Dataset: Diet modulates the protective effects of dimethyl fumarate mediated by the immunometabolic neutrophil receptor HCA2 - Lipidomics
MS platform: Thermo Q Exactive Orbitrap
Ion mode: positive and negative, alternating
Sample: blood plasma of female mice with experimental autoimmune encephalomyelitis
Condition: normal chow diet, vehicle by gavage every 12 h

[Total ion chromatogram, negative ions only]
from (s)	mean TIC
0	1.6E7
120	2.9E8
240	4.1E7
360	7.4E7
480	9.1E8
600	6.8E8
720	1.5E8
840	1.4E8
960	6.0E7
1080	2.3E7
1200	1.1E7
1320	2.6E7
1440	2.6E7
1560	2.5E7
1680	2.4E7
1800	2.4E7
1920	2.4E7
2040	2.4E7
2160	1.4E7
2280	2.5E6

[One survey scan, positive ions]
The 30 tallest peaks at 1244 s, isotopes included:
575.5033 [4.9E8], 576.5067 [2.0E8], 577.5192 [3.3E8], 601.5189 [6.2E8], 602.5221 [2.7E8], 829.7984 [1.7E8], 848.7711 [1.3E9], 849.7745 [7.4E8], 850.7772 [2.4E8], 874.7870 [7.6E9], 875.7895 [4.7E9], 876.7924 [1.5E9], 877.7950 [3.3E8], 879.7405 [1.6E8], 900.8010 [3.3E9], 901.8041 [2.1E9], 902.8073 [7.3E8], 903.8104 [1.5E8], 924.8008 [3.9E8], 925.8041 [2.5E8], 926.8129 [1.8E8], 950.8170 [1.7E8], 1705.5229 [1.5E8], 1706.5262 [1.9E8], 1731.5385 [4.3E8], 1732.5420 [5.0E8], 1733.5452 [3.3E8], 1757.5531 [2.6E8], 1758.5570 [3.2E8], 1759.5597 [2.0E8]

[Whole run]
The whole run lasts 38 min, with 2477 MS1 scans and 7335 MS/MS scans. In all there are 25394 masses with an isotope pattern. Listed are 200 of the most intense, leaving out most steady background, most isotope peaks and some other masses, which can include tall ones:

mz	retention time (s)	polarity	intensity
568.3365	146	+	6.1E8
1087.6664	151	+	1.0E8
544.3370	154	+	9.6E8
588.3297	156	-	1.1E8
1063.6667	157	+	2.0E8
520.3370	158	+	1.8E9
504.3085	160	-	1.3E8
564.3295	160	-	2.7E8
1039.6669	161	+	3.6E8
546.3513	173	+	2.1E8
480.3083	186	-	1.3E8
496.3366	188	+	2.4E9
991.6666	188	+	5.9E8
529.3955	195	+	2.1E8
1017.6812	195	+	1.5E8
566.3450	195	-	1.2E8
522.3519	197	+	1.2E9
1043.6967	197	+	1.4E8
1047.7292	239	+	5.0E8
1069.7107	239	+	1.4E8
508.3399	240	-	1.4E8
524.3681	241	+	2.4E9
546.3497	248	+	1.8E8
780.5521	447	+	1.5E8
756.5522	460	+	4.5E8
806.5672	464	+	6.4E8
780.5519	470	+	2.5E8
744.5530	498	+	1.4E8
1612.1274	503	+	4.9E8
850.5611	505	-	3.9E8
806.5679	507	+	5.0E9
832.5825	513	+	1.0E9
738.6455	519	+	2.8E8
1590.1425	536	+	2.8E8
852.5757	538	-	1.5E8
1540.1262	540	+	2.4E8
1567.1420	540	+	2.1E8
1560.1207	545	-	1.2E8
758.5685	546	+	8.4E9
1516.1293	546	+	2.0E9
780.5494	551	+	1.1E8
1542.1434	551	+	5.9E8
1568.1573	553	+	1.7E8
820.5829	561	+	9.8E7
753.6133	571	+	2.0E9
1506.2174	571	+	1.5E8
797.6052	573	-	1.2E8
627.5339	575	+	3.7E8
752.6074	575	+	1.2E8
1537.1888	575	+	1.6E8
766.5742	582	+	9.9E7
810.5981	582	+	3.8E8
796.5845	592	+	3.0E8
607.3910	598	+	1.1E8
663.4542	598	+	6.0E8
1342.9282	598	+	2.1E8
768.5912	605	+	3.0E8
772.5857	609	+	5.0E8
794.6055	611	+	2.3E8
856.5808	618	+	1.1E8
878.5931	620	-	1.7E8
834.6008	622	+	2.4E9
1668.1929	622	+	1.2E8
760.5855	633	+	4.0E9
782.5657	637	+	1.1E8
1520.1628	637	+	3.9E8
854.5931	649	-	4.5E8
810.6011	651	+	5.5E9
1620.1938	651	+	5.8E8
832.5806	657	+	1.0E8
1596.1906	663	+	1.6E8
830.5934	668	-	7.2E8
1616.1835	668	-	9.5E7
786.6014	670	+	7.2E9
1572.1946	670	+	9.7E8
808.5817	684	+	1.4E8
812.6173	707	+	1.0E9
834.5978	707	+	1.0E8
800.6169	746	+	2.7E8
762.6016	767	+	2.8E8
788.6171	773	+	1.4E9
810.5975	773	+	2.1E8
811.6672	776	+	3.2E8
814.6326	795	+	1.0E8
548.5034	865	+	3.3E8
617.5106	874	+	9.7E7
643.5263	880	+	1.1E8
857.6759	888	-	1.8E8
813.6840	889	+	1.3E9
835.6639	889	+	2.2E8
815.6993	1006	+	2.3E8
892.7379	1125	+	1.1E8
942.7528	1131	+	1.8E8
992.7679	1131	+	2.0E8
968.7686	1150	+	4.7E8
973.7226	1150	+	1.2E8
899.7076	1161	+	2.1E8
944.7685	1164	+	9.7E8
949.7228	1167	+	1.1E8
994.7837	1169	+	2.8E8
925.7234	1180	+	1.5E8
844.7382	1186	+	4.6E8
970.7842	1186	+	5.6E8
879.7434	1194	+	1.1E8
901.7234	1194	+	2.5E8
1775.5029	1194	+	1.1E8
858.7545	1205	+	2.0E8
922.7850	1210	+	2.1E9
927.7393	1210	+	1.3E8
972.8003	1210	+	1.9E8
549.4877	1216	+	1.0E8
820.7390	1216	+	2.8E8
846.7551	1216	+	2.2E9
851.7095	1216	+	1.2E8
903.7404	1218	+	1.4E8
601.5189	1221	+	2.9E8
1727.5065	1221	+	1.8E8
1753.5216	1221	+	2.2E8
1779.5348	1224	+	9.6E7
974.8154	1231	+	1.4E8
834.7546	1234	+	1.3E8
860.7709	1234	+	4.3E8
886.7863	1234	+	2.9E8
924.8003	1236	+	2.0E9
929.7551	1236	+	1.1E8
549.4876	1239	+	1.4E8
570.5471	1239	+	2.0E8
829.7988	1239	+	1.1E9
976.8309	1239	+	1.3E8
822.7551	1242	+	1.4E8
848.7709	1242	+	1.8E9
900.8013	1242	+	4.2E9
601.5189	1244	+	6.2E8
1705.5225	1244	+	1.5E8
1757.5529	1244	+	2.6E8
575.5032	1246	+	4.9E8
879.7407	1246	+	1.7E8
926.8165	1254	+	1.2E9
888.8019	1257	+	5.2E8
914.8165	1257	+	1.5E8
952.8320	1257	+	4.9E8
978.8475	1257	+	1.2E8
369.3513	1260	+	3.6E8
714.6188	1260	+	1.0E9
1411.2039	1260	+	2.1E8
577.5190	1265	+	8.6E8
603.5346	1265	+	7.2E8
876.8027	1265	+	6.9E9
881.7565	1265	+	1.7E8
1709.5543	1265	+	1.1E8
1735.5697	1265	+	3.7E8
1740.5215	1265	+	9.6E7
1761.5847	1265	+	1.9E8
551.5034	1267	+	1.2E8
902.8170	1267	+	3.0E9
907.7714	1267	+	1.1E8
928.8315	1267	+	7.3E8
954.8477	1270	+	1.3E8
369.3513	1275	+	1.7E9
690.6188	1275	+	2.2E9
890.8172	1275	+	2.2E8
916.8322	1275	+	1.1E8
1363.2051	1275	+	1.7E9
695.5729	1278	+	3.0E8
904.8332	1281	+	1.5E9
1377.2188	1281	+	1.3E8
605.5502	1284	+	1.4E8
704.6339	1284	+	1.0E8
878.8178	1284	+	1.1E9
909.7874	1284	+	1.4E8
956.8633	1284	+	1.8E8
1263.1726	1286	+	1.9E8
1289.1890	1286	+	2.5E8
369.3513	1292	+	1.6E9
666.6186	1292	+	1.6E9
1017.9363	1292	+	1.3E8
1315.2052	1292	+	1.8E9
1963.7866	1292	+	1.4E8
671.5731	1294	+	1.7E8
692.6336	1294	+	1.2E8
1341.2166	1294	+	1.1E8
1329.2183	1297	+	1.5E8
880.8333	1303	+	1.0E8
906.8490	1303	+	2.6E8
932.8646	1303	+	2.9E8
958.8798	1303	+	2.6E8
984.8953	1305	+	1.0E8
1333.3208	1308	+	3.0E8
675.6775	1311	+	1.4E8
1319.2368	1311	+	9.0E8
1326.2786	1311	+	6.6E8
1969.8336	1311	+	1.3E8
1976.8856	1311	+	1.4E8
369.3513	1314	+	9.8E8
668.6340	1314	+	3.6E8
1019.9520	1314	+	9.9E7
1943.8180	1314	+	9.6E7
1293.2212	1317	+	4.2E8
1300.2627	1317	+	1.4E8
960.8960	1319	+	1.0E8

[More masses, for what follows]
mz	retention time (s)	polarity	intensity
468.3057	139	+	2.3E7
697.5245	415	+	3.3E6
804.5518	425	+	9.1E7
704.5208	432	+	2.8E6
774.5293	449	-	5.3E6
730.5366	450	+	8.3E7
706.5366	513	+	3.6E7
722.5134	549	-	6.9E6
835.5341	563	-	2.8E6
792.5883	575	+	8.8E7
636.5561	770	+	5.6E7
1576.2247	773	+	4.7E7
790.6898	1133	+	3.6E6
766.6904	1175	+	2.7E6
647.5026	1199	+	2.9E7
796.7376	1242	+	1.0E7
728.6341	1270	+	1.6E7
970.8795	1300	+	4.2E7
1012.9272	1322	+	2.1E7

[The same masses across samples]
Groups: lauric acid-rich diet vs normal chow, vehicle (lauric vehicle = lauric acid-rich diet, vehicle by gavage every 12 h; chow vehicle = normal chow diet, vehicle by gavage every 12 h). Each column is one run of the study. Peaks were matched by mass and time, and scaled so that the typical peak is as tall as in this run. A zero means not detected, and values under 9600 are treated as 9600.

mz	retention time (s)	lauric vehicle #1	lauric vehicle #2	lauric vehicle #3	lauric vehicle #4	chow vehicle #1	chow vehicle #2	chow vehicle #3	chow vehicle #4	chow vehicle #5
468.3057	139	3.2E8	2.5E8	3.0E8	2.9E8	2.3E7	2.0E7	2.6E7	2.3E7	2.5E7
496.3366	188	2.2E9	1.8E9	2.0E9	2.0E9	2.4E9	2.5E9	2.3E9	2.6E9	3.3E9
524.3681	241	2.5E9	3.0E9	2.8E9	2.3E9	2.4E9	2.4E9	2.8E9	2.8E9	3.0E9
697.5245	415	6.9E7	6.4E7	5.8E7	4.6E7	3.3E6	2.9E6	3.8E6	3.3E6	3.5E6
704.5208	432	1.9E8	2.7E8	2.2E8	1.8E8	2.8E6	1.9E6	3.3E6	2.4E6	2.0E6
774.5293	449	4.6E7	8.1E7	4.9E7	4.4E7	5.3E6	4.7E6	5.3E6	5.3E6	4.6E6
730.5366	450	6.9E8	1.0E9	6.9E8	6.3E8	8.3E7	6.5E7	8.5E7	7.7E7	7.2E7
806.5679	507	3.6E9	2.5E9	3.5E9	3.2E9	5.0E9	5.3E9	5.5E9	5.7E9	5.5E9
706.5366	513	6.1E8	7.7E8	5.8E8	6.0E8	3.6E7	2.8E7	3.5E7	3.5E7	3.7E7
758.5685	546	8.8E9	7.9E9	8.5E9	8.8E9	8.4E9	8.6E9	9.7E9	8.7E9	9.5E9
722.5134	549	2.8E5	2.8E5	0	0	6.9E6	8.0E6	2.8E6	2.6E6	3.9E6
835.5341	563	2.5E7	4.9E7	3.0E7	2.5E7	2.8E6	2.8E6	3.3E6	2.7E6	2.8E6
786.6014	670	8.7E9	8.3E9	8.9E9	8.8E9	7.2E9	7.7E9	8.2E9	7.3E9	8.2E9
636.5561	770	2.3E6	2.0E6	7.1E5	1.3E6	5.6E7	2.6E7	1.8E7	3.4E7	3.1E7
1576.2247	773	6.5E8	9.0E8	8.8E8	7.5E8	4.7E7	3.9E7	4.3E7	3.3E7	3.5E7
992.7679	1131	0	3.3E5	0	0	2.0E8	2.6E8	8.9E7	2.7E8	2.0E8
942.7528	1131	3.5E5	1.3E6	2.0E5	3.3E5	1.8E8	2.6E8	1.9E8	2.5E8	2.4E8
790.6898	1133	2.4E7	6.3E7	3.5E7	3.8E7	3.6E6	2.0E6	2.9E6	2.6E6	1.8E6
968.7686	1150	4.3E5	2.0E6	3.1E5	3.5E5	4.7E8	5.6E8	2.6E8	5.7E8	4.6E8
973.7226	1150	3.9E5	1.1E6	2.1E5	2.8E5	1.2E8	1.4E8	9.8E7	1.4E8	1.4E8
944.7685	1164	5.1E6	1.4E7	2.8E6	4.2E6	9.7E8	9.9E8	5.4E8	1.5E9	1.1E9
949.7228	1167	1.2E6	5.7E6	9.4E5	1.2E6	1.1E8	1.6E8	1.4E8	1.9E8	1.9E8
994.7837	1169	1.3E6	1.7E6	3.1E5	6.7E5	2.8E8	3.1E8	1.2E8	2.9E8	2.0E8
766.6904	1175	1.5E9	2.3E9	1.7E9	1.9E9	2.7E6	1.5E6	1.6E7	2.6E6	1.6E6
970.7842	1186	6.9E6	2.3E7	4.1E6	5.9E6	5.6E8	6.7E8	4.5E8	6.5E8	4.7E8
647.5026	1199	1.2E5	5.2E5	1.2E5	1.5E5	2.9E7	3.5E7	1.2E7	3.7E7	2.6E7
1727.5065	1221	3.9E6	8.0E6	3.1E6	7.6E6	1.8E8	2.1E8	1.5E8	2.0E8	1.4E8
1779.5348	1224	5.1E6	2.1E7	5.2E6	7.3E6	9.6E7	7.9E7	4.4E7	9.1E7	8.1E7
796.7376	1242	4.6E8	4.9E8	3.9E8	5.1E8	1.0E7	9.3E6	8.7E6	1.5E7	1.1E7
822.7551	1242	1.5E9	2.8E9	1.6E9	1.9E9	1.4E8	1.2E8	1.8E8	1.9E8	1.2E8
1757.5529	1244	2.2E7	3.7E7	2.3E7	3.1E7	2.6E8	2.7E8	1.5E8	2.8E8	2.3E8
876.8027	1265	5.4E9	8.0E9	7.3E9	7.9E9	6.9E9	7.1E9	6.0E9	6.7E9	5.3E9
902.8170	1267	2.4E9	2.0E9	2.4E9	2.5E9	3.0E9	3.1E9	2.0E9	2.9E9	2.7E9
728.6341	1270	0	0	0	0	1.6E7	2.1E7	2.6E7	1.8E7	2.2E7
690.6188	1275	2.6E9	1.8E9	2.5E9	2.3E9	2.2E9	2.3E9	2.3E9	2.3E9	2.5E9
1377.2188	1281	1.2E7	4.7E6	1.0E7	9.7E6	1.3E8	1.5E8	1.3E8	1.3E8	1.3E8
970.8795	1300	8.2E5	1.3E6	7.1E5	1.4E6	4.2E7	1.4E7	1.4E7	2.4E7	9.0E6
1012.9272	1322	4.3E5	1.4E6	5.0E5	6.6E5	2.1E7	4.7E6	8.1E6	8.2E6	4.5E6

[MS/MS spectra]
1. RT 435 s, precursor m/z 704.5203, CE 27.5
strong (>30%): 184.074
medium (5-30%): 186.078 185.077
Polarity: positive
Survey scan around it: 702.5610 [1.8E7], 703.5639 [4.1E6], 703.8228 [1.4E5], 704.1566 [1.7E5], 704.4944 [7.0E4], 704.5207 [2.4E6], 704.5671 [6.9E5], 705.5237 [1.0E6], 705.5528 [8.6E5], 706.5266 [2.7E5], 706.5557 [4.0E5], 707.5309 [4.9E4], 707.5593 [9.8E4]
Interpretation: PC 30:1, C38H74NO8P, [M+H]+; phosphatidylcholine by its class-specific fragments.
Fragment ions: 184.074 C5H15NO4P+

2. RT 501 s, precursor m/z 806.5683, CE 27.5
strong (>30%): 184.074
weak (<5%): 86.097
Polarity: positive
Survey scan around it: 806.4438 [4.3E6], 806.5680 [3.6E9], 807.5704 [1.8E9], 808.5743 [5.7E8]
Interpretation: [M+H]+ of PC 38:6, C46H80NO8P. Estimated probability 0.97.
Fragment ions: 86.097 C5H12N+; 184.074 C5H15NO4P+

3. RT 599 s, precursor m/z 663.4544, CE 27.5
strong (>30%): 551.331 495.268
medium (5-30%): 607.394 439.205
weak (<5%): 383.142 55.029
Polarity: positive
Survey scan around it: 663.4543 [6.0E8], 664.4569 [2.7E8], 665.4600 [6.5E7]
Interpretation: [M+H]+ of Tris(2,4-di-tert-butylphenyl)phosphate (C42H63O4P); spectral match. CC(C)(C)c1ccc(OP(=O)(Oc2ccc(C(C)(C)C)cc2C(C)(C)C)Oc2ccc(C(C)(C)C)cc2C(C)(C)C)c(C(C)(C)C)c1. Belongs to Organic acids and derivatives > Organic phosphoric acids and derivatives.
Fragment ions: 383.142 C22H24O4P+; 439.205 C26H32O4P+; 495.268 C30H40O4P+; 551.331 C34H48O4P+; 607.394 C38H56O4P+

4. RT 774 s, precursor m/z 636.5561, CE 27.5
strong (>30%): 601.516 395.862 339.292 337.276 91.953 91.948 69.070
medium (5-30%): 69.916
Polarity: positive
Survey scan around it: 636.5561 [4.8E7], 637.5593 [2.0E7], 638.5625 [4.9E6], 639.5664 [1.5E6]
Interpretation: DG 18:1_18:2, C39H70O5, [M+NH4]+; diacylglycerol by its class-specific fragments. Chain lengths come from the fragments; sn-positions and double-bond positions are open.
Fragment ions: 69.070 C5H9+; 337.276 C21H37O3+; 339.292 C21H39O3+

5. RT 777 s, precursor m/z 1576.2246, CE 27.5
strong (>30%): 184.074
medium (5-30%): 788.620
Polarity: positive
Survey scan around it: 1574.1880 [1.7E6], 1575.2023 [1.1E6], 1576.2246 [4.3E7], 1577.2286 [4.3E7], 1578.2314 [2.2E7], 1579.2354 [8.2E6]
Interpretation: Likely the lipid PC 36:1 (C44H86NO8P, [2M+H]+). This ion alone may not settle the call. Estimated probability 0.88.
Fragment ions: 184.074 C5H15NO4P+

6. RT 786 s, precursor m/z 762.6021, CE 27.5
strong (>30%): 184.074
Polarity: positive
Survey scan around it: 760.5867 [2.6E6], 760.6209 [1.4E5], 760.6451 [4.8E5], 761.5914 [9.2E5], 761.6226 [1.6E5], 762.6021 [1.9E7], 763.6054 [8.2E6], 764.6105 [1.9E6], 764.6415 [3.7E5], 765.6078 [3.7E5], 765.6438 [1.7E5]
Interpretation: [M+H]+ of PC 34:0, C42H84NO8P. Estimated probability 0.93.
Fragment ions: 184.074 C5H15NO4P+

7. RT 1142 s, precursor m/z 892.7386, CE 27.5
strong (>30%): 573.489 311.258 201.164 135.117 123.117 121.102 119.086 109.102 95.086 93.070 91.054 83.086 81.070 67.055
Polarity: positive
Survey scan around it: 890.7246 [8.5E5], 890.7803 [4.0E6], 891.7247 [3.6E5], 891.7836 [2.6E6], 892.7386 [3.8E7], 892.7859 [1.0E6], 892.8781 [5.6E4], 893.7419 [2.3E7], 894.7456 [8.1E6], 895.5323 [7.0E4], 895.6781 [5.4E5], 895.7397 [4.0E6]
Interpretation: [M+NH4]+ of TG 54:8, C57H94O6 (rule-based lipid annotation).
Fragment ions: 67.055 C5H7+; 81.070 C6H9+; 83.086 C6H11+; 91.054 C7H7+; 93.070 C7H9+; 95.086 C7H11+; 109.102 C8H13+; 119.086 C9H11+; 121.102 C9H13+; 123.117 C9H15+; 135.117 C10H15+; 201.164 C15H21+; 311.258 C19H35O3+; 573.489 C37H65O4+

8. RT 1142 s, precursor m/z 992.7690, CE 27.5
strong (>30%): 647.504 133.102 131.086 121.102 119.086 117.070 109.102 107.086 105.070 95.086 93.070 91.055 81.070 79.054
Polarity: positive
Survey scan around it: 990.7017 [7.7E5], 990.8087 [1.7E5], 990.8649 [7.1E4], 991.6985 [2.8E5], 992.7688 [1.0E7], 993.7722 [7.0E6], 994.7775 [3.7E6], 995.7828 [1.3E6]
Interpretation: Level 3: TG 62:14 | C65H98O6 | [M+NH4]+.
Fragment ions: 79.054 C6H7+; 81.070 C6H9+; 91.055 C7H7+; 93.070 C7H9+; 95.086 C7H11+; 105.070 C8H9+; 107.086 C8H11+; 109.102 C8H13+; 117.070 C9H9+; 119.086 C9H11+; 121.102 C9H13+; 131.086 C10H11+; 133.102 C10H13+; 647.504 C43H67O4+

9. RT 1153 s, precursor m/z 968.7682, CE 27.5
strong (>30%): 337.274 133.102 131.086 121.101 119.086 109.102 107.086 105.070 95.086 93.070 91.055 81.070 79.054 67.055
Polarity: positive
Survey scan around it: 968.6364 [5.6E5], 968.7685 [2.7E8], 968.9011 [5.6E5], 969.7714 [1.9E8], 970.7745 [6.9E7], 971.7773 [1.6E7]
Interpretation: triacylglycerol; TG 60:12; C63H98O6; [M+NH4]+. Only the total of carbons and double bonds is known.
Fragment ions: 67.055 C5H7+; 79.054 C6H7+; 81.070 C6H9+; 91.055 C7H7+; 93.070 C7H9+; 95.086 C7H11+; 105.070 C8H9+; 107.086 C8H11+; 109.102 C8H13+; 119.086 C9H11+; 121.101 C9H13+; 131.086 C10H11+; 133.102 C10H13+; 337.274 C21H37O3+

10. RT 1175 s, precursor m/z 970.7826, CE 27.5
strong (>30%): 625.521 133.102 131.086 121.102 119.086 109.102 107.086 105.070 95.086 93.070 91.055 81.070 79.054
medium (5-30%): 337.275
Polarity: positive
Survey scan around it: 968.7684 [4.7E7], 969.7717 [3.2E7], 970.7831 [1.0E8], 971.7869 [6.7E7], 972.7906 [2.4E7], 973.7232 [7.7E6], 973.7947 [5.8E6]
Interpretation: triacylglycerol; TG 60:11; C63H100O6; [M+NH4]+.
Fragment ions: 79.054 C6H7+; 81.070 C6H9+; 91.055 C7H7+; 93.070 C7H9+; 95.086 C7H11+; 105.070 C8H9+; 107.086 C8H11+; 109.102 C8H13+; 119.086 C9H11+; 121.102 C9H13+; 131.086 C10H11+; 133.102 C10H13+; 337.275 C21H37O3+; 625.521 C41H69O4+

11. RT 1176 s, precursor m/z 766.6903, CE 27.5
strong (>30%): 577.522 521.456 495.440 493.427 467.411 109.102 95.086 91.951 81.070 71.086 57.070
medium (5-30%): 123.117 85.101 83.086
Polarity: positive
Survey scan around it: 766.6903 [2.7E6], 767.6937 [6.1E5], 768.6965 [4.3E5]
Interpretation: triacylglycerol; TG 44:1; C47H88O6; [M+NH4]+.
Fragment ions: 57.070 C4H9+; 71.086 C5H11+; 81.070 C6H9+; 83.086 C6H11+; 85.101 C6H13+; 95.086 C7H11+; 109.102 C8H13+; 123.117 C9H15+; 467.411 C29H55O4+; 493.427 C31H57O4+; 495.440 C31H59O4+; 521.456 C33H61O4+; 577.522 C37H69O4+

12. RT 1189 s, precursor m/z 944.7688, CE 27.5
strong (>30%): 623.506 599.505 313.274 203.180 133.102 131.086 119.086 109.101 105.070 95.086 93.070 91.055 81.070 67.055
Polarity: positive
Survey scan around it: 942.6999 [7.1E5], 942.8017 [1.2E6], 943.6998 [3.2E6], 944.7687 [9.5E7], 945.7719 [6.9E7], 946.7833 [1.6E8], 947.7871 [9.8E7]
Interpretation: [M+NH4]+ of TG 58:10, C61H98O6; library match, given at the level the spectrum supports. Compound class: triacylglycerol.
Fragment ions: 91.055 C7H7+; 93.070 C7H9+; 95.086 C7H11+; 105.070 C8H9+; 109.101 C8H13+; 119.086 C9H11+; 131.086 C10H11+; 133.102 C10H13+; 203.180 C15H23+; 313.274 C19H37O3+; 599.505 C39H67O4+; 623.506 C41H67O4+

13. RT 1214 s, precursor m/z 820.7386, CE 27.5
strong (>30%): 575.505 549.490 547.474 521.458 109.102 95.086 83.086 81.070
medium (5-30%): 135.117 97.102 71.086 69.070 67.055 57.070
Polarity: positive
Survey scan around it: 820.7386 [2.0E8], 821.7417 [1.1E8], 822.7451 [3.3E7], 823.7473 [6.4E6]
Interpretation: [M+NH4]+ of TG 48:2, C51H94O6 (rule-based lipid annotation).
Fragment ions: 57.070 C4H9+; 67.055 C5H7+; 69.070 C5H9+; 71.086 C5H11+; 81.070 C6H9+; 83.086 C6H11+; 95.086 C7H11+; 97.102 C7H13+; 109.102 C8H13+; 135.117 C10H15+; 521.458 C33H61O4+; 547.474 C35H63O4+; 549.490 C35H65O4+; 575.505 C37H67O4+

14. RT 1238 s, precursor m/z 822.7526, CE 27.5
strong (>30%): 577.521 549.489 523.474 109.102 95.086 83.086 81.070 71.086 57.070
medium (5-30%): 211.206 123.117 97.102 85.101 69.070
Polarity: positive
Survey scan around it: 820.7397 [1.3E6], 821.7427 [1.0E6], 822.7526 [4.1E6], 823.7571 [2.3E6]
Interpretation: Level 3: TG 48:1 | C51H96O6 | [M+NH4]+.
Fragment ions: 57.070 C4H9+; 69.070 C5H9+; 71.086 C5H11+; 81.070 C6H9+; 83.086 C6H11+; 85.101 C6H13+; 95.086 C7H11+; 97.102 C7H13+; 109.102 C8H13+; 123.117 C9H15+; 211.206 C14H27O+; 523.474 C33H63O4+; 549.489 C35H65O4+; 577.521 C37H69O4+

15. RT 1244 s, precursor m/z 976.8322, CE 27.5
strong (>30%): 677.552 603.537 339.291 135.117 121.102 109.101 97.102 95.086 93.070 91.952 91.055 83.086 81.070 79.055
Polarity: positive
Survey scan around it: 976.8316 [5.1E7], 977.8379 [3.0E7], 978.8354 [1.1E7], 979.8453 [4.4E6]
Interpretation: [M+NH4]+ of TG 60:8, C63H106O6 (rule-based lipid annotation). Only the total of carbons and double bonds is known.
Fragment ions: 79.055 C6H7+; 81.070 C6H9+; 83.086 C6H11+; 91.055 C7H7+; 93.070 C7H9+; 95.086 C7H11+; 97.102 C7H13+; 109.101 C8H13+; 121.102 C9H13+; 135.117 C10H15+; 339.291 C21H39O3+; 603.537 C39H71O4+; 677.552 C45H73O4+

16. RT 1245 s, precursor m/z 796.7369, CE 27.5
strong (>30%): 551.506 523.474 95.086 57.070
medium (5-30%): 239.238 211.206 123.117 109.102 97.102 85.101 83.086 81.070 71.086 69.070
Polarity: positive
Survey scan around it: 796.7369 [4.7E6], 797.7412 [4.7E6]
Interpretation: Lipid: TG 46:0 (C49H94O6, [M+NH4]+).
Fragment ions: 57.070 C4H9+; 69.070 C5H9+; 71.086 C5H11+; 81.070 C6H9+; 83.086 C6H11+; 85.101 C6H13+; 95.086 C7H11+; 97.102 C7H13+; 109.102 C8H13+; 123.117 C9H15+; 211.206 C14H27O+; 239.238 C16H31O+; 523.474 C33H63O4+; 551.506 C35H67O4+

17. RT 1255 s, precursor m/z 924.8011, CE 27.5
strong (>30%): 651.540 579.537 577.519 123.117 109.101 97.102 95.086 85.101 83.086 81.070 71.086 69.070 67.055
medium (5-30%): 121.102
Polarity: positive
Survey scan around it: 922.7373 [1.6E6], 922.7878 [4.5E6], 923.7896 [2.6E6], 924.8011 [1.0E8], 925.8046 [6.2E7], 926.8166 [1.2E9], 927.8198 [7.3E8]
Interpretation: Level 3: TG 56:6 | C59H102O6 | [M+NH4]+.
Fragment ions: 67.055 C5H7+; 69.070 C5H9+; 71.086 C5H11+; 81.070 C6H9+; 83.086 C6H11+; 85.101 C6H13+; 95.086 C7H11+; 97.102 C7H13+; 109.101 C8H13+; 121.102 C9H13+; 123.117 C9H15+; 577.519 C37H69O4+; 579.537 C37H71O4+; 651.540 C43H71O4+

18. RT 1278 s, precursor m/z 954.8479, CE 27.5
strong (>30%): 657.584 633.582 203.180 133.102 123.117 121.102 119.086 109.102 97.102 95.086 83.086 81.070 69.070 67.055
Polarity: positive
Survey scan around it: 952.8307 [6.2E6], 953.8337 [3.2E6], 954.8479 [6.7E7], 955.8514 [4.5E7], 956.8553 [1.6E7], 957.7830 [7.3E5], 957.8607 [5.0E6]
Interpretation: Level 3: TG 58:5 | C61H108O6 | [M+NH4]+.
Fragment ions: 67.055 C5H7+; 69.070 C5H9+; 81.070 C6H9+; 83.086 C6H11+; 95.086 C7H11+; 97.102 C7H13+; 109.102 C8H13+; 119.086 C9H11+; 121.102 C9H13+; 123.117 C9H15+; 133.102 C10H13+; 203.180 C15H23+; 633.582 C41H77O4+; 657.584 C43H77O4+

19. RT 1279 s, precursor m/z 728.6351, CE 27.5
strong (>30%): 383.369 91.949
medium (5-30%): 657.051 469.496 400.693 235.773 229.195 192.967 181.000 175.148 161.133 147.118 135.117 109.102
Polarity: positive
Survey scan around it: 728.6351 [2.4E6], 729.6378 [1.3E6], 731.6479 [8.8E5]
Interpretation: Tentatively CCC=CCC=CCC=CCC=CCC=CCCCCCC(=O)OC1CCC2(C)C(=CCC3C2CCC2(C)C(C(C)C=CC(C)C(C)C)CCC32)C1 or a related isomer (C50H78O2, [M+NH4]+). Estimated probability 0.50.
Possible structures for C50H78O2 [M+NH4]+ (probability): 0.31 CCC=CCC=CCC=CCC=CCC=CCCCCCC(=O)OC1CCC2(C)C(=CCC3C2CCC2(C)C(C(C)C=CC(C)C(C)C)CCC32)C1; 0.08 SE 28:1/22:6, CCC=CCC=CCC=CCC=CCC=CCC=CCCC(=O)OC1CCC2(C)C(=CCC3C2CCC2(C)C(C(C)CCC(C)C(C)C)CCC32)C1; 0.61 something else
Fragment ions: 109.102 C8H13+; 135.117 C10H15+; 147.118 C11H15+; 161.133 C12H17+; 175.148 C13H19+; 229.195 C17H25+; 383.369 C28H47+; 469.496 C31H65O2+

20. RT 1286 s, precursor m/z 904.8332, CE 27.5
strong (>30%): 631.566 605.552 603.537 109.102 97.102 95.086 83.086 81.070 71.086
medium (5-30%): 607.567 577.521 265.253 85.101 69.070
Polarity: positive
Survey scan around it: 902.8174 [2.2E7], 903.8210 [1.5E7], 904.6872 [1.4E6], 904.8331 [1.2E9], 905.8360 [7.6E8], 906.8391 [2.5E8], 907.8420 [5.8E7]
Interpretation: Level 3: TG 54:2 | C57H106O6 | [M+NH4]+.
Fragment ions: 69.070 C5H9+; 71.086 C5H11+; 81.070 C6H9+; 83.086 C6H11+; 85.101 C6H13+; 95.086 C7H11+; 97.102 C7H13+; 109.102 C8H13+; 265.253 C18H33O+; 577.521 C37H69O4+; 603.537 C39H71O4+; 605.552 C39H73O4+; 607.567 C39H75O4+; 631.566 C41H75O4+

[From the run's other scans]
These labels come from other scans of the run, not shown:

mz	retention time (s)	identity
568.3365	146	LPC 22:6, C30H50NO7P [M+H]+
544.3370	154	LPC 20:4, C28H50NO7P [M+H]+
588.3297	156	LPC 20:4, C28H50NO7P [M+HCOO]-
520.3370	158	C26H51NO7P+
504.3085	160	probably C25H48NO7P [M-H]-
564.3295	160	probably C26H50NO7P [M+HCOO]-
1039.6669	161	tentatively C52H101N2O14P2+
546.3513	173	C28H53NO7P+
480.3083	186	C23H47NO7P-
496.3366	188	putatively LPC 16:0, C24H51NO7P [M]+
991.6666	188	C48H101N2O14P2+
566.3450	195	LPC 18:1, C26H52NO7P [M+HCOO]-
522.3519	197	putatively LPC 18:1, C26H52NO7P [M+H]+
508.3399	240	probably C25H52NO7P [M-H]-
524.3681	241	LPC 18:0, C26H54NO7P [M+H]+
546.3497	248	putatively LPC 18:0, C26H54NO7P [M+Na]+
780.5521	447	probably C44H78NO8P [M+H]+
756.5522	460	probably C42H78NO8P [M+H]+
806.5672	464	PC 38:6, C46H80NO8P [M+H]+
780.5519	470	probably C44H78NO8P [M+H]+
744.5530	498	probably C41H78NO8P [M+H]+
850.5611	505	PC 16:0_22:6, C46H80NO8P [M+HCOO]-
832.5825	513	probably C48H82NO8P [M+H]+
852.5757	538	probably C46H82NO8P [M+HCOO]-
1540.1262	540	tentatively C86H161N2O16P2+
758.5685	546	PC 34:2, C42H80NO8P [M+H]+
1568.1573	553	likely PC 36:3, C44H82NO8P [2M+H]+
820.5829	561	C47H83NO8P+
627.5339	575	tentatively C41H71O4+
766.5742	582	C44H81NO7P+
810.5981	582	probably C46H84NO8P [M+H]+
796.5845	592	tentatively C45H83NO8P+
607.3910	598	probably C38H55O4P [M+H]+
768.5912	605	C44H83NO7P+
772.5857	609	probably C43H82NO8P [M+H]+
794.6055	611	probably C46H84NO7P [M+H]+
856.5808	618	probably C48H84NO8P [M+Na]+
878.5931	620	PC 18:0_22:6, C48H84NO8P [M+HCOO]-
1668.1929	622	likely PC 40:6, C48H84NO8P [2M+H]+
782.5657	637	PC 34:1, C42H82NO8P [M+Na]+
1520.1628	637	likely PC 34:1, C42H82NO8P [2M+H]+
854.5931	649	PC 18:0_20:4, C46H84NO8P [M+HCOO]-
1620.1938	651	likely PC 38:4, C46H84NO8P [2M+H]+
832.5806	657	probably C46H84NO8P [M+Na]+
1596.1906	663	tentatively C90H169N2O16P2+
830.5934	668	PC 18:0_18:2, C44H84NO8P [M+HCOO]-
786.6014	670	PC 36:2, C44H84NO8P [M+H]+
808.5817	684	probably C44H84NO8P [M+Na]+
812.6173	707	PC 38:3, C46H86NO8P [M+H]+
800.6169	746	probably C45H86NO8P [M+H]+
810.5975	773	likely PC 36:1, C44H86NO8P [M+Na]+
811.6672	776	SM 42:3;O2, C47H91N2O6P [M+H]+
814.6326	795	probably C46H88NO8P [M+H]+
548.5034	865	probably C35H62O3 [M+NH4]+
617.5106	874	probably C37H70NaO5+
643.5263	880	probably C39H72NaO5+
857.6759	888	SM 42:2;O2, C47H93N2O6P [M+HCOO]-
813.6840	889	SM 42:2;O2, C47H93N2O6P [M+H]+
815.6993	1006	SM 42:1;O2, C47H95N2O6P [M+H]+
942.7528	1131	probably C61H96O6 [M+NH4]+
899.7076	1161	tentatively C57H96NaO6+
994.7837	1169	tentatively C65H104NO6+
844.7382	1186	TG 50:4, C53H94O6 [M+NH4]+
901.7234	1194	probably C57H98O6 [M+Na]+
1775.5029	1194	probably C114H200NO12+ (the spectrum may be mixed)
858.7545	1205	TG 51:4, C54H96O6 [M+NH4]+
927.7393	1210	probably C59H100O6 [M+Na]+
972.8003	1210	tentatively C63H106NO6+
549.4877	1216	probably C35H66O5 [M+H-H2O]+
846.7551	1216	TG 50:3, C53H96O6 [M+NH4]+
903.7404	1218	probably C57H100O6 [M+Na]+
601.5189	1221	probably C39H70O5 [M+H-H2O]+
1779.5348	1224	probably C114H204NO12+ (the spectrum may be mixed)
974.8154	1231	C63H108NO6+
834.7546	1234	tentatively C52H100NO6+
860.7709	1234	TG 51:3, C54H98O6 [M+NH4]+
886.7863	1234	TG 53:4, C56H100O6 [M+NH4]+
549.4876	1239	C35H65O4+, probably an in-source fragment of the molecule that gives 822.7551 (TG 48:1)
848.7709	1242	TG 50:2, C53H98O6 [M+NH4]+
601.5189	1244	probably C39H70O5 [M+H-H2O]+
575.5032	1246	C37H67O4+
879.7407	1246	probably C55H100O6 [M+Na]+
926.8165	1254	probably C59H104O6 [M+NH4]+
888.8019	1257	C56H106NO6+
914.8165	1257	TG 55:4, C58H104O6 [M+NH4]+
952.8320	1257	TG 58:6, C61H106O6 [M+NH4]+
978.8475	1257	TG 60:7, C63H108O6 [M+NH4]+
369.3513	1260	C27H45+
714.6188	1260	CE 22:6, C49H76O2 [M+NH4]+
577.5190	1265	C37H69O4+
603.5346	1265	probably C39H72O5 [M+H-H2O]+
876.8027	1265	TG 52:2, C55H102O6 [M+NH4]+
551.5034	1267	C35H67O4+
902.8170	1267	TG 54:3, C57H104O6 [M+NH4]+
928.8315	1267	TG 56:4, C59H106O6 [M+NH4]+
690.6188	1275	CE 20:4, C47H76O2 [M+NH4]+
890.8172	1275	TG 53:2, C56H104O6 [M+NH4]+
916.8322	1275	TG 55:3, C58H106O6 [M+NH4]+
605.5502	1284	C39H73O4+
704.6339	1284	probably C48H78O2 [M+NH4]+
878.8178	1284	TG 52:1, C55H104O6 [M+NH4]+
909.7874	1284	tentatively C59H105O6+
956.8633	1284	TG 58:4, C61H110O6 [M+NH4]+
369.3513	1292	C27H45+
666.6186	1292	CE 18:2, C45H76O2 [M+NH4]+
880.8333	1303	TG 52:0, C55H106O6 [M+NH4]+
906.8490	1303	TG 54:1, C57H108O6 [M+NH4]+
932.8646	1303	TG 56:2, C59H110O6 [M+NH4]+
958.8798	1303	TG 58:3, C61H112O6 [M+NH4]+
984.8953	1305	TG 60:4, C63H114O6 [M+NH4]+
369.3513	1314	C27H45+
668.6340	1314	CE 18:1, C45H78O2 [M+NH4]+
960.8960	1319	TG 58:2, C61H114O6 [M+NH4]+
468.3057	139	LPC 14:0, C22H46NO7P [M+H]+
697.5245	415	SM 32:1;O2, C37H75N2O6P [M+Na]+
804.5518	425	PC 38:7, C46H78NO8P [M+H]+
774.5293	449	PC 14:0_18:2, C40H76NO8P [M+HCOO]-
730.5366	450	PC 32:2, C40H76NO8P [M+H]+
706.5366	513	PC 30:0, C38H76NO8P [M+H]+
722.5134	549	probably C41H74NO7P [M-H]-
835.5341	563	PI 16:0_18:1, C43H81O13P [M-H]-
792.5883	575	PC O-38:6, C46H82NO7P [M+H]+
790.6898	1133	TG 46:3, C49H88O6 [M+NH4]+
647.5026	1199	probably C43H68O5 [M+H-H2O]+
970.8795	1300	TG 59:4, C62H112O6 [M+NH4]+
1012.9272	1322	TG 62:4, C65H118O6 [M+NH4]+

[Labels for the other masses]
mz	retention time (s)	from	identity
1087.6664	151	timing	probably [2M+H]+ of the molecule that gives 544.3370 (LPC 20:4)
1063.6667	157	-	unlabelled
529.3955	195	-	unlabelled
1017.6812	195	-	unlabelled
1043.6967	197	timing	probably [2M+H]+ of the molecule that gives 522.3519 (putatively LPC 18:1)
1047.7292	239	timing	probably [2M+H]+ of the molecule that gives 524.3681 (LPC 18:0)
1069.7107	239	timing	probably [2M+Na]+ of the molecule that gives 524.3681 (LPC 18:0)
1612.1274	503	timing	probably [2M+H]+ of the molecule that gives 806.5679 (PC 38:6)
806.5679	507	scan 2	PC 38:6, C46H80NO8P [M+H]+
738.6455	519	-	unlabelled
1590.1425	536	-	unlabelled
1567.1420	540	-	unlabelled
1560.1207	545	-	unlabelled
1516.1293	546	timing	probably [2M+H]+ of the molecule that gives 758.5685 (PC 34:2)
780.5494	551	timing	probably [M+Na]+ of the molecule that gives 758.5685 (PC 34:2)
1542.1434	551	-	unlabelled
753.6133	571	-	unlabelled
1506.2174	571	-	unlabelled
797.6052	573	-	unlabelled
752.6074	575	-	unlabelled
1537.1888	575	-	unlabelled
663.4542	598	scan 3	putatively Tris(2,4-di-tert-butylphenyl)phosphate, C42H63O4P [M+H]+, usually a lab contaminant
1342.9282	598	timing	probably [2M+NH4]+ of the molecule that gives 663.4542 (putatively Tris(2,4-di-tert-butylphenyl)phosphate), usually a lab contaminant
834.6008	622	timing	probably [M+H]+ of the molecule that gives 1668.1929 (likely PC 40:6)
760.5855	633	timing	probably [M+H]+ of the molecule that gives 782.5657 (PC 34:1)
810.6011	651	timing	probably [M+H]+ of the molecule that gives 1620.1938 (likely PC 38:4)
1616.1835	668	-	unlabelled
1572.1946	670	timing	probably [2M+H]+ of the molecule that gives 786.6014 (PC 36:2)
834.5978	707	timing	probably [M+Na]+ of the molecule that gives 812.6173 (PC 38:3)
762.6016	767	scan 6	PC 34:0, C42H84NO8P [M+H]+
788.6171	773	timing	probably [M+H]+ of the molecule that gives 810.5975 (likely PC 36:1)
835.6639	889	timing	probably [M+Na]+ of the molecule that gives 813.6840 (SM 42:2;O2)
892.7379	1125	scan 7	TG 54:8, C57H94O6 [M+NH4]+
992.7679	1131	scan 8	TG 62:14, C65H98O6 [M+NH4]+
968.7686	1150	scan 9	TG 60:12, C63H98O6 [M+NH4]+
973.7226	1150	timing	probably [M+Na]+ of the molecule that gives 968.7686 (TG 60:12)
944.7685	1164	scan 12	putatively TG 58:10, C61H98O6 [M+NH4]+
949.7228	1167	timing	probably [M+Na]+ of the molecule that gives 944.7685 (putatively TG 58:10)
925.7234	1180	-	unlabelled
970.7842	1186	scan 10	TG 60:11, C63H100O6 [M+NH4]+
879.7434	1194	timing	probably [M+H]+ of the molecule that gives 901.7234 (C57H98O6)
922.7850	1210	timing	probably [M+NH4]+ of the molecule that gives 927.7393 (C59H100O6)
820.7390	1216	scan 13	TG 48:2, C51H94O6 [M+NH4]+
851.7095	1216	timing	probably [M+Na]+ of the molecule that gives 846.7551 (TG 50:3)
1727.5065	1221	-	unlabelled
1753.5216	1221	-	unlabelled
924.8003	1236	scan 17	TG 56:6, C59H102O6 [M+NH4]+
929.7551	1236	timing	probably [M+Na]+ of the molecule that gives 924.8003 (TG 56:6)
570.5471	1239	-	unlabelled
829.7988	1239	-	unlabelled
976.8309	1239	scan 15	TG 60:8, C63H106O6 [M+NH4]+
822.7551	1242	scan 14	TG 48:1, C51H96O6 [M+NH4]+
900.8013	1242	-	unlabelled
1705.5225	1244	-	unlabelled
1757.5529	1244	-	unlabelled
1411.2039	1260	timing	probably [2M+NH4]+ of the molecule that gives 714.6188 (CE 22:6)
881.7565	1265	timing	probably [M+Na]+ of the molecule that gives 876.8027 (TG 52:2)
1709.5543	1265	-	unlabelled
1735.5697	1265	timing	probably [2M+NH4]+ of the molecule that gives 876.8027 (TG 52:2)
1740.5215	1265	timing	probably [2M+Na]+ of the molecule that gives 876.8027 (TG 52:2)
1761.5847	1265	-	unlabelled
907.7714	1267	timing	probably [M+Na]+ of the molecule that gives 902.8170 (TG 54:3)
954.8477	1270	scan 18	TG 58:5, C61H108O6 [M+NH4]+
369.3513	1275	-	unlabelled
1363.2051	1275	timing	probably [2M+NH4]+ of the molecule that gives 690.6188 (CE 20:4)
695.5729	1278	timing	probably [M+Na]+ of the molecule that gives 690.6188 (CE 20:4)
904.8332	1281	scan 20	TG 54:2, C57H106O6 [M+NH4]+
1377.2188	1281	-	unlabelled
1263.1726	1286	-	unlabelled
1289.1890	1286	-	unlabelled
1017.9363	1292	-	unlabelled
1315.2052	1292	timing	probably [2M+NH4]+ of the molecule that gives 666.6186 (CE 18:2)
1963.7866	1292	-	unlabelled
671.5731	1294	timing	probably [M+Na]+ of the molecule that gives 666.6186 (CE 18:2)
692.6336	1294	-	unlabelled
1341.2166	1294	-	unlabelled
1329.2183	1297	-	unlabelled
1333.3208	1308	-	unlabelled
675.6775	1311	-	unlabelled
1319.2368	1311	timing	probably [2M+NH4]+ of the molecule that gives 668.6340 (CE 18:1)
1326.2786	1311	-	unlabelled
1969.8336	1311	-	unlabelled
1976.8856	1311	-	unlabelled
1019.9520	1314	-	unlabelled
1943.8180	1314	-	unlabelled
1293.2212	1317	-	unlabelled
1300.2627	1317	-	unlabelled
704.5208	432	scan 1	PC 30:1, C38H74NO8P [M+H]+
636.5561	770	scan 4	DG 18:1_18:2, C39H70O5 [M+NH4]+
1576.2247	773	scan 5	likely PC 36:1, C44H86NO8P [2M+H]+
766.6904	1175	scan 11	TG 44:1, C47H88O6 [M+NH4]+
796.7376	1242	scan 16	TG 46:0, C49H94O6 [M+NH4]+
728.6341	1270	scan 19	tentatively CCC=CCC=CCC=CCC=CCC=CCCCCCC(=O)OC1CCC2(C)C(=CCC3C2CCC2(C)C(C(C)C=CC(C)C(C)C)CCC32)C1 or an isomer, C50H78O2 [M+NH4]+

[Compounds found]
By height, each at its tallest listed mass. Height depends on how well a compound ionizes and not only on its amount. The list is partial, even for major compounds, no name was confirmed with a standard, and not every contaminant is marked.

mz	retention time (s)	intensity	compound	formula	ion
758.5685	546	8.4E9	PC 34:2	C42H80NO8P	[M+H]+
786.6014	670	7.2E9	PC 36:2	C44H84NO8P	[M+H]+
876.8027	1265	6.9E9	TG 52:2	C55H102O6	[M+NH4]+
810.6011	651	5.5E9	likely PC 38:4	C46H84NO8P	probably [M+H]+
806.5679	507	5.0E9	PC 38:6	C46H80NO8P	[M+H]+
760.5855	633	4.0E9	PC 34:1	C42H82NO8P	probably [M+H]+
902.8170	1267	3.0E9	TG 54:3	C57H104O6	[M+NH4]+
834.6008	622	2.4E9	likely PC 40:6	C48H84NO8P	probably [M+H]+
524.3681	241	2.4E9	LPC 18:0	C26H54NO7P	[M+H]+
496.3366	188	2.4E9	putatively LPC 16:0	C24H51NO7P	[M]+
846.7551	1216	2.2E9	TG 50:3	C53H96O6	[M+NH4]+
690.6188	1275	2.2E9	CE 20:4	C47H76O2	[M+NH4]+
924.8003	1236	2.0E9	TG 56:6	C59H102O6	[M+NH4]+
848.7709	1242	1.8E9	TG 50:2	C53H98O6	[M+NH4]+
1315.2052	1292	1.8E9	CE 18:2	C45H76O2	probably [2M+NH4]+
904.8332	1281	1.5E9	TG 54:2	C57H106O6	[M+NH4]+
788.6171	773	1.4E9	likely PC 36:1	C44H86NO8P	probably [M+H]+
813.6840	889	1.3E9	SM 42:2;O2	C47H93N2O6P	[M+H]+
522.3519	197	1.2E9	putatively LPC 18:1	C26H52NO7P	[M+H]+
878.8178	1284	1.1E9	TG 52:1	C55H104O6	[M+NH4]+
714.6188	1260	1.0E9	CE 22:6	C49H76O2	[M+NH4]+
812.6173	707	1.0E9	PC 38:3	C46H86NO8P	[M+H]+
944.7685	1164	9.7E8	putatively TG 58:10	C61H98O6	[M+NH4]+
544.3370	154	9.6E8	LPC 20:4	C28H50NO7P	[M+H]+
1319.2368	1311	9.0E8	CE 18:1	C45H78O2	probably [2M+NH4]+
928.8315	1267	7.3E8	TG 56:4	C59H106O6	[M+NH4]+
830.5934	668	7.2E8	PC 18:0_18:2	C44H84NO8P	[M+HCOO]-
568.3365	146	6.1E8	LPC 22:6	C30H50NO7P	[M+H]+
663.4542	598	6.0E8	putatively Tris(2,4-di-tert-butylphenyl)phosphate, usually a lab contaminant	C42H63O4P	[M+H]+
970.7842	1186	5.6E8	TG 60:11	C63H100O6	[M+NH4]+
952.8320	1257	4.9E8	TG 58:6	C61H106O6	[M+NH4]+
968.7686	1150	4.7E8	TG 60:12	C63H98O6	[M+NH4]+
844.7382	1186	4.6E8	TG 50:4	C53H94O6	[M+NH4]+
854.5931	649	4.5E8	PC 18:0_20:4	C46H84NO8P	[M+HCOO]-
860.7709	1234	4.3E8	TG 51:3	C54H98O6	[M+NH4]+
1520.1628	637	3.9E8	likely PC 34:1	C42H82NO8P	[2M+H]+
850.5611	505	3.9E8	PC 16:0_22:6	C46H80NO8P	[M+HCOO]-
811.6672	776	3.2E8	SM 42:3;O2	C47H91N2O6P	[M+H]+
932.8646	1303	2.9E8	TG 56:2	C59H110O6	[M+NH4]+
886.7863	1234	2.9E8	TG 53:4	C56H100O6	[M+NH4]+
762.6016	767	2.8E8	PC 34:0	C42H84NO8P	[M+H]+
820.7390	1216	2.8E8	TG 48:2	C51H94O6	[M+NH4]+
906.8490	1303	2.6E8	TG 54:1	C57H108O6	[M+NH4]+
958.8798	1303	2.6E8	TG 58:3	C61H112O6	[M+NH4]+
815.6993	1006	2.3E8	SM 42:1;O2	C47H95N2O6P	[M+H]+
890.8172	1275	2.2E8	TG 53:2	C56H104O6	[M+NH4]+
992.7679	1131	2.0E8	TG 62:14	C65H98O6	[M+NH4]+
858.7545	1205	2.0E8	TG 51:4	C54H96O6	[M+NH4]+
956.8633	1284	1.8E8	TG 58:4	C61H110O6	[M+NH4]+
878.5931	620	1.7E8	PC 18:0_22:6	C48H84NO8P	[M+HCOO]-
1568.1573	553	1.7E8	likely PC 36:3	C44H82NO8P	[2M+H]+
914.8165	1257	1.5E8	TG 55:4	C58H104O6	[M+NH4]+
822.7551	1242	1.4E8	TG 48:1	C51H96O6	[M+NH4]+
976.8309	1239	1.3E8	TG 60:8	C63H106O6	[M+NH4]+
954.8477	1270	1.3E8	TG 58:5	C61H108O6	[M+NH4]+
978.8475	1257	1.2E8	TG 60:7	C63H108O6	[M+NH4]+
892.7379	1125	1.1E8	TG 54:8	C57H94O6	[M+NH4]+
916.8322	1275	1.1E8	TG 55:3	C58H106O6	[M+NH4]+
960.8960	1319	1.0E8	TG 58:2	C61H114O6	[M+NH4]+
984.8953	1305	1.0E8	TG 60:4	C63H114O6	[M+NH4]+
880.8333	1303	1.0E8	TG 52:0	C55H106O6	[M+NH4]+
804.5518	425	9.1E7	PC 38:7	C46H78NO8P	[M+H]+
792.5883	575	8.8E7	PC O-38:6	C46H82NO7P	[M+H]+

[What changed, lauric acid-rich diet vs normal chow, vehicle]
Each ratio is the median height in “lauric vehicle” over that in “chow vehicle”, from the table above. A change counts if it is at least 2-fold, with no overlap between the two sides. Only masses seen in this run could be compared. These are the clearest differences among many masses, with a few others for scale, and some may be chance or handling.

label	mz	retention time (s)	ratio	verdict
TG 44:1, C47H88O6 [M+NH4]+	766.6904	1175	690	more in lauric vehicle
PC 30:1, C38H74NO8P [M+H]+	704.5208	432	85	more in lauric vehicle
TG 46:0, C49H94O6 [M+NH4]+	796.7376	1242	48	more in lauric vehicle
likely PC 36:1, C44H86NO8P [2M+H]+	1576.2247	773	21	more in lauric vehicle
SM 32:1;O2, C37H75N2O6P [M+Na]+	697.5245	415	18	more in lauric vehicle
PC 30:0, C38H76NO8P [M+H]+	706.5366	513	17	more in lauric vehicle
TG 46:3, C49H88O6 [M+NH4]+	790.6898	1133	14	more in lauric vehicle
LPC 14:0, C22H46NO7P [M+H]+	468.3057	139	13	more in lauric vehicle
TG 48:1, C51H96O6 [M+NH4]+	822.7551	1242	12	more in lauric vehicle
PI 16:0_18:1, C43H81O13P [M-H]-	835.5341	563	9.8	more in lauric vehicle
PC 14:0_18:2, C40H76NO8P [M+HCOO]-	774.5293	449	9	more in lauric vehicle
PC 32:2, C40H76NO8P [M+H]+	730.5366	450	9	more in lauric vehicle
PC 36:2, C44H84NO8P [M+H]+	786.6014	670	1.1	not clearly different
TG 52:2, C55H102O6 [M+NH4]+	876.8027	1265	1.1	not clearly different
CE 20:4, C47H76O2 [M+NH4]+	690.6188	1275	1	not clearly different
PC 34:2, C42H80NO8P [M+H]+	758.5685	546	0.99	not clearly different
LPC 18:0, C26H54NO7P [M+H]+	524.3681	241	0.95	not clearly different
TG 54:3, C57H104O6 [M+NH4]+	902.8170	1267	0.83	not clearly different
putatively LPC 16:0, C24H51NO7P [M]+	496.3366	188	0.8	not clearly different
PC 38:6, C46H80NO8P [M+H]+	806.5679	507	0.61	not clearly different
unlabelled	1757.5529	1244	0.1	less in lauric vehicle
probably C114H204NO12+ (the spectrum may be mixed)	1779.5348	1224	0.077	less in lauric vehicle
unlabelled	1377.2188	1281	0.076	less in lauric vehicle
TG 59:4, C62H112O6 [M+NH4]+	970.8795	1300	0.076	less in lauric vehicle
TG 62:4, C65H118O6 [M+NH4]+	1012.9272	1322	0.072	less in lauric vehicle
DG 18:1_18:2, C39H70O5 [M+NH4]+	636.5561	770	0.053	less in lauric vehicle
probably C41H74NO7P [M-H]-	722.5134	549	0.037	less in lauric vehicle
unlabelled	1727.5065	1221	0.032	less in lauric vehicle
TG 60:11, C63H100O6 [M+NH4]+	970.7842	1186	0.011	less in lauric vehicle
probably [M+Na]+ of the molecule that gives 944.7685 (putatively TG 58:10)	949.7228	1167	0.0075	less in lauric vehicle
putatively TG 58:10, C61H98O6 [M+NH4]+	944.7685	1164	0.0047	less in lauric vehicle
probably C43H68O5 [M+H-H2O]+	647.5026	1199	0.0047	less in lauric vehicle
tentatively C65H104NO6+	994.7837	1169	0.0035	less in lauric vehicle
probably [M+Na]+ of the molecule that gives 968.7686 (TG 60:12)	973.7226	1150	0.0024	less in lauric vehicle
probably C61H96O6 [M+NH4]+	942.7528	1131	0.0014	less in lauric vehicle
TG 60:12, C63H98O6 [M+NH4]+	968.7686	1150	0.00083	less in lauric vehicle
tentatively CCC=CCC=CCC=CCC=CCC=CCCCCCC(=O)OC1CCC2(C)C(=CCC3C2CCC2(C)C(C(C)C=CC(C)C(C)C)CCC32)C1 or an isomer, C50H78O2 [M+NH4]+	728.6341	1270	under 0.00046	less in lauric vehicle, where it was not detected
TG 62:14, C65H98O6 [M+NH4]+	992.7679	1131	under 0.000048	less in lauric vehicle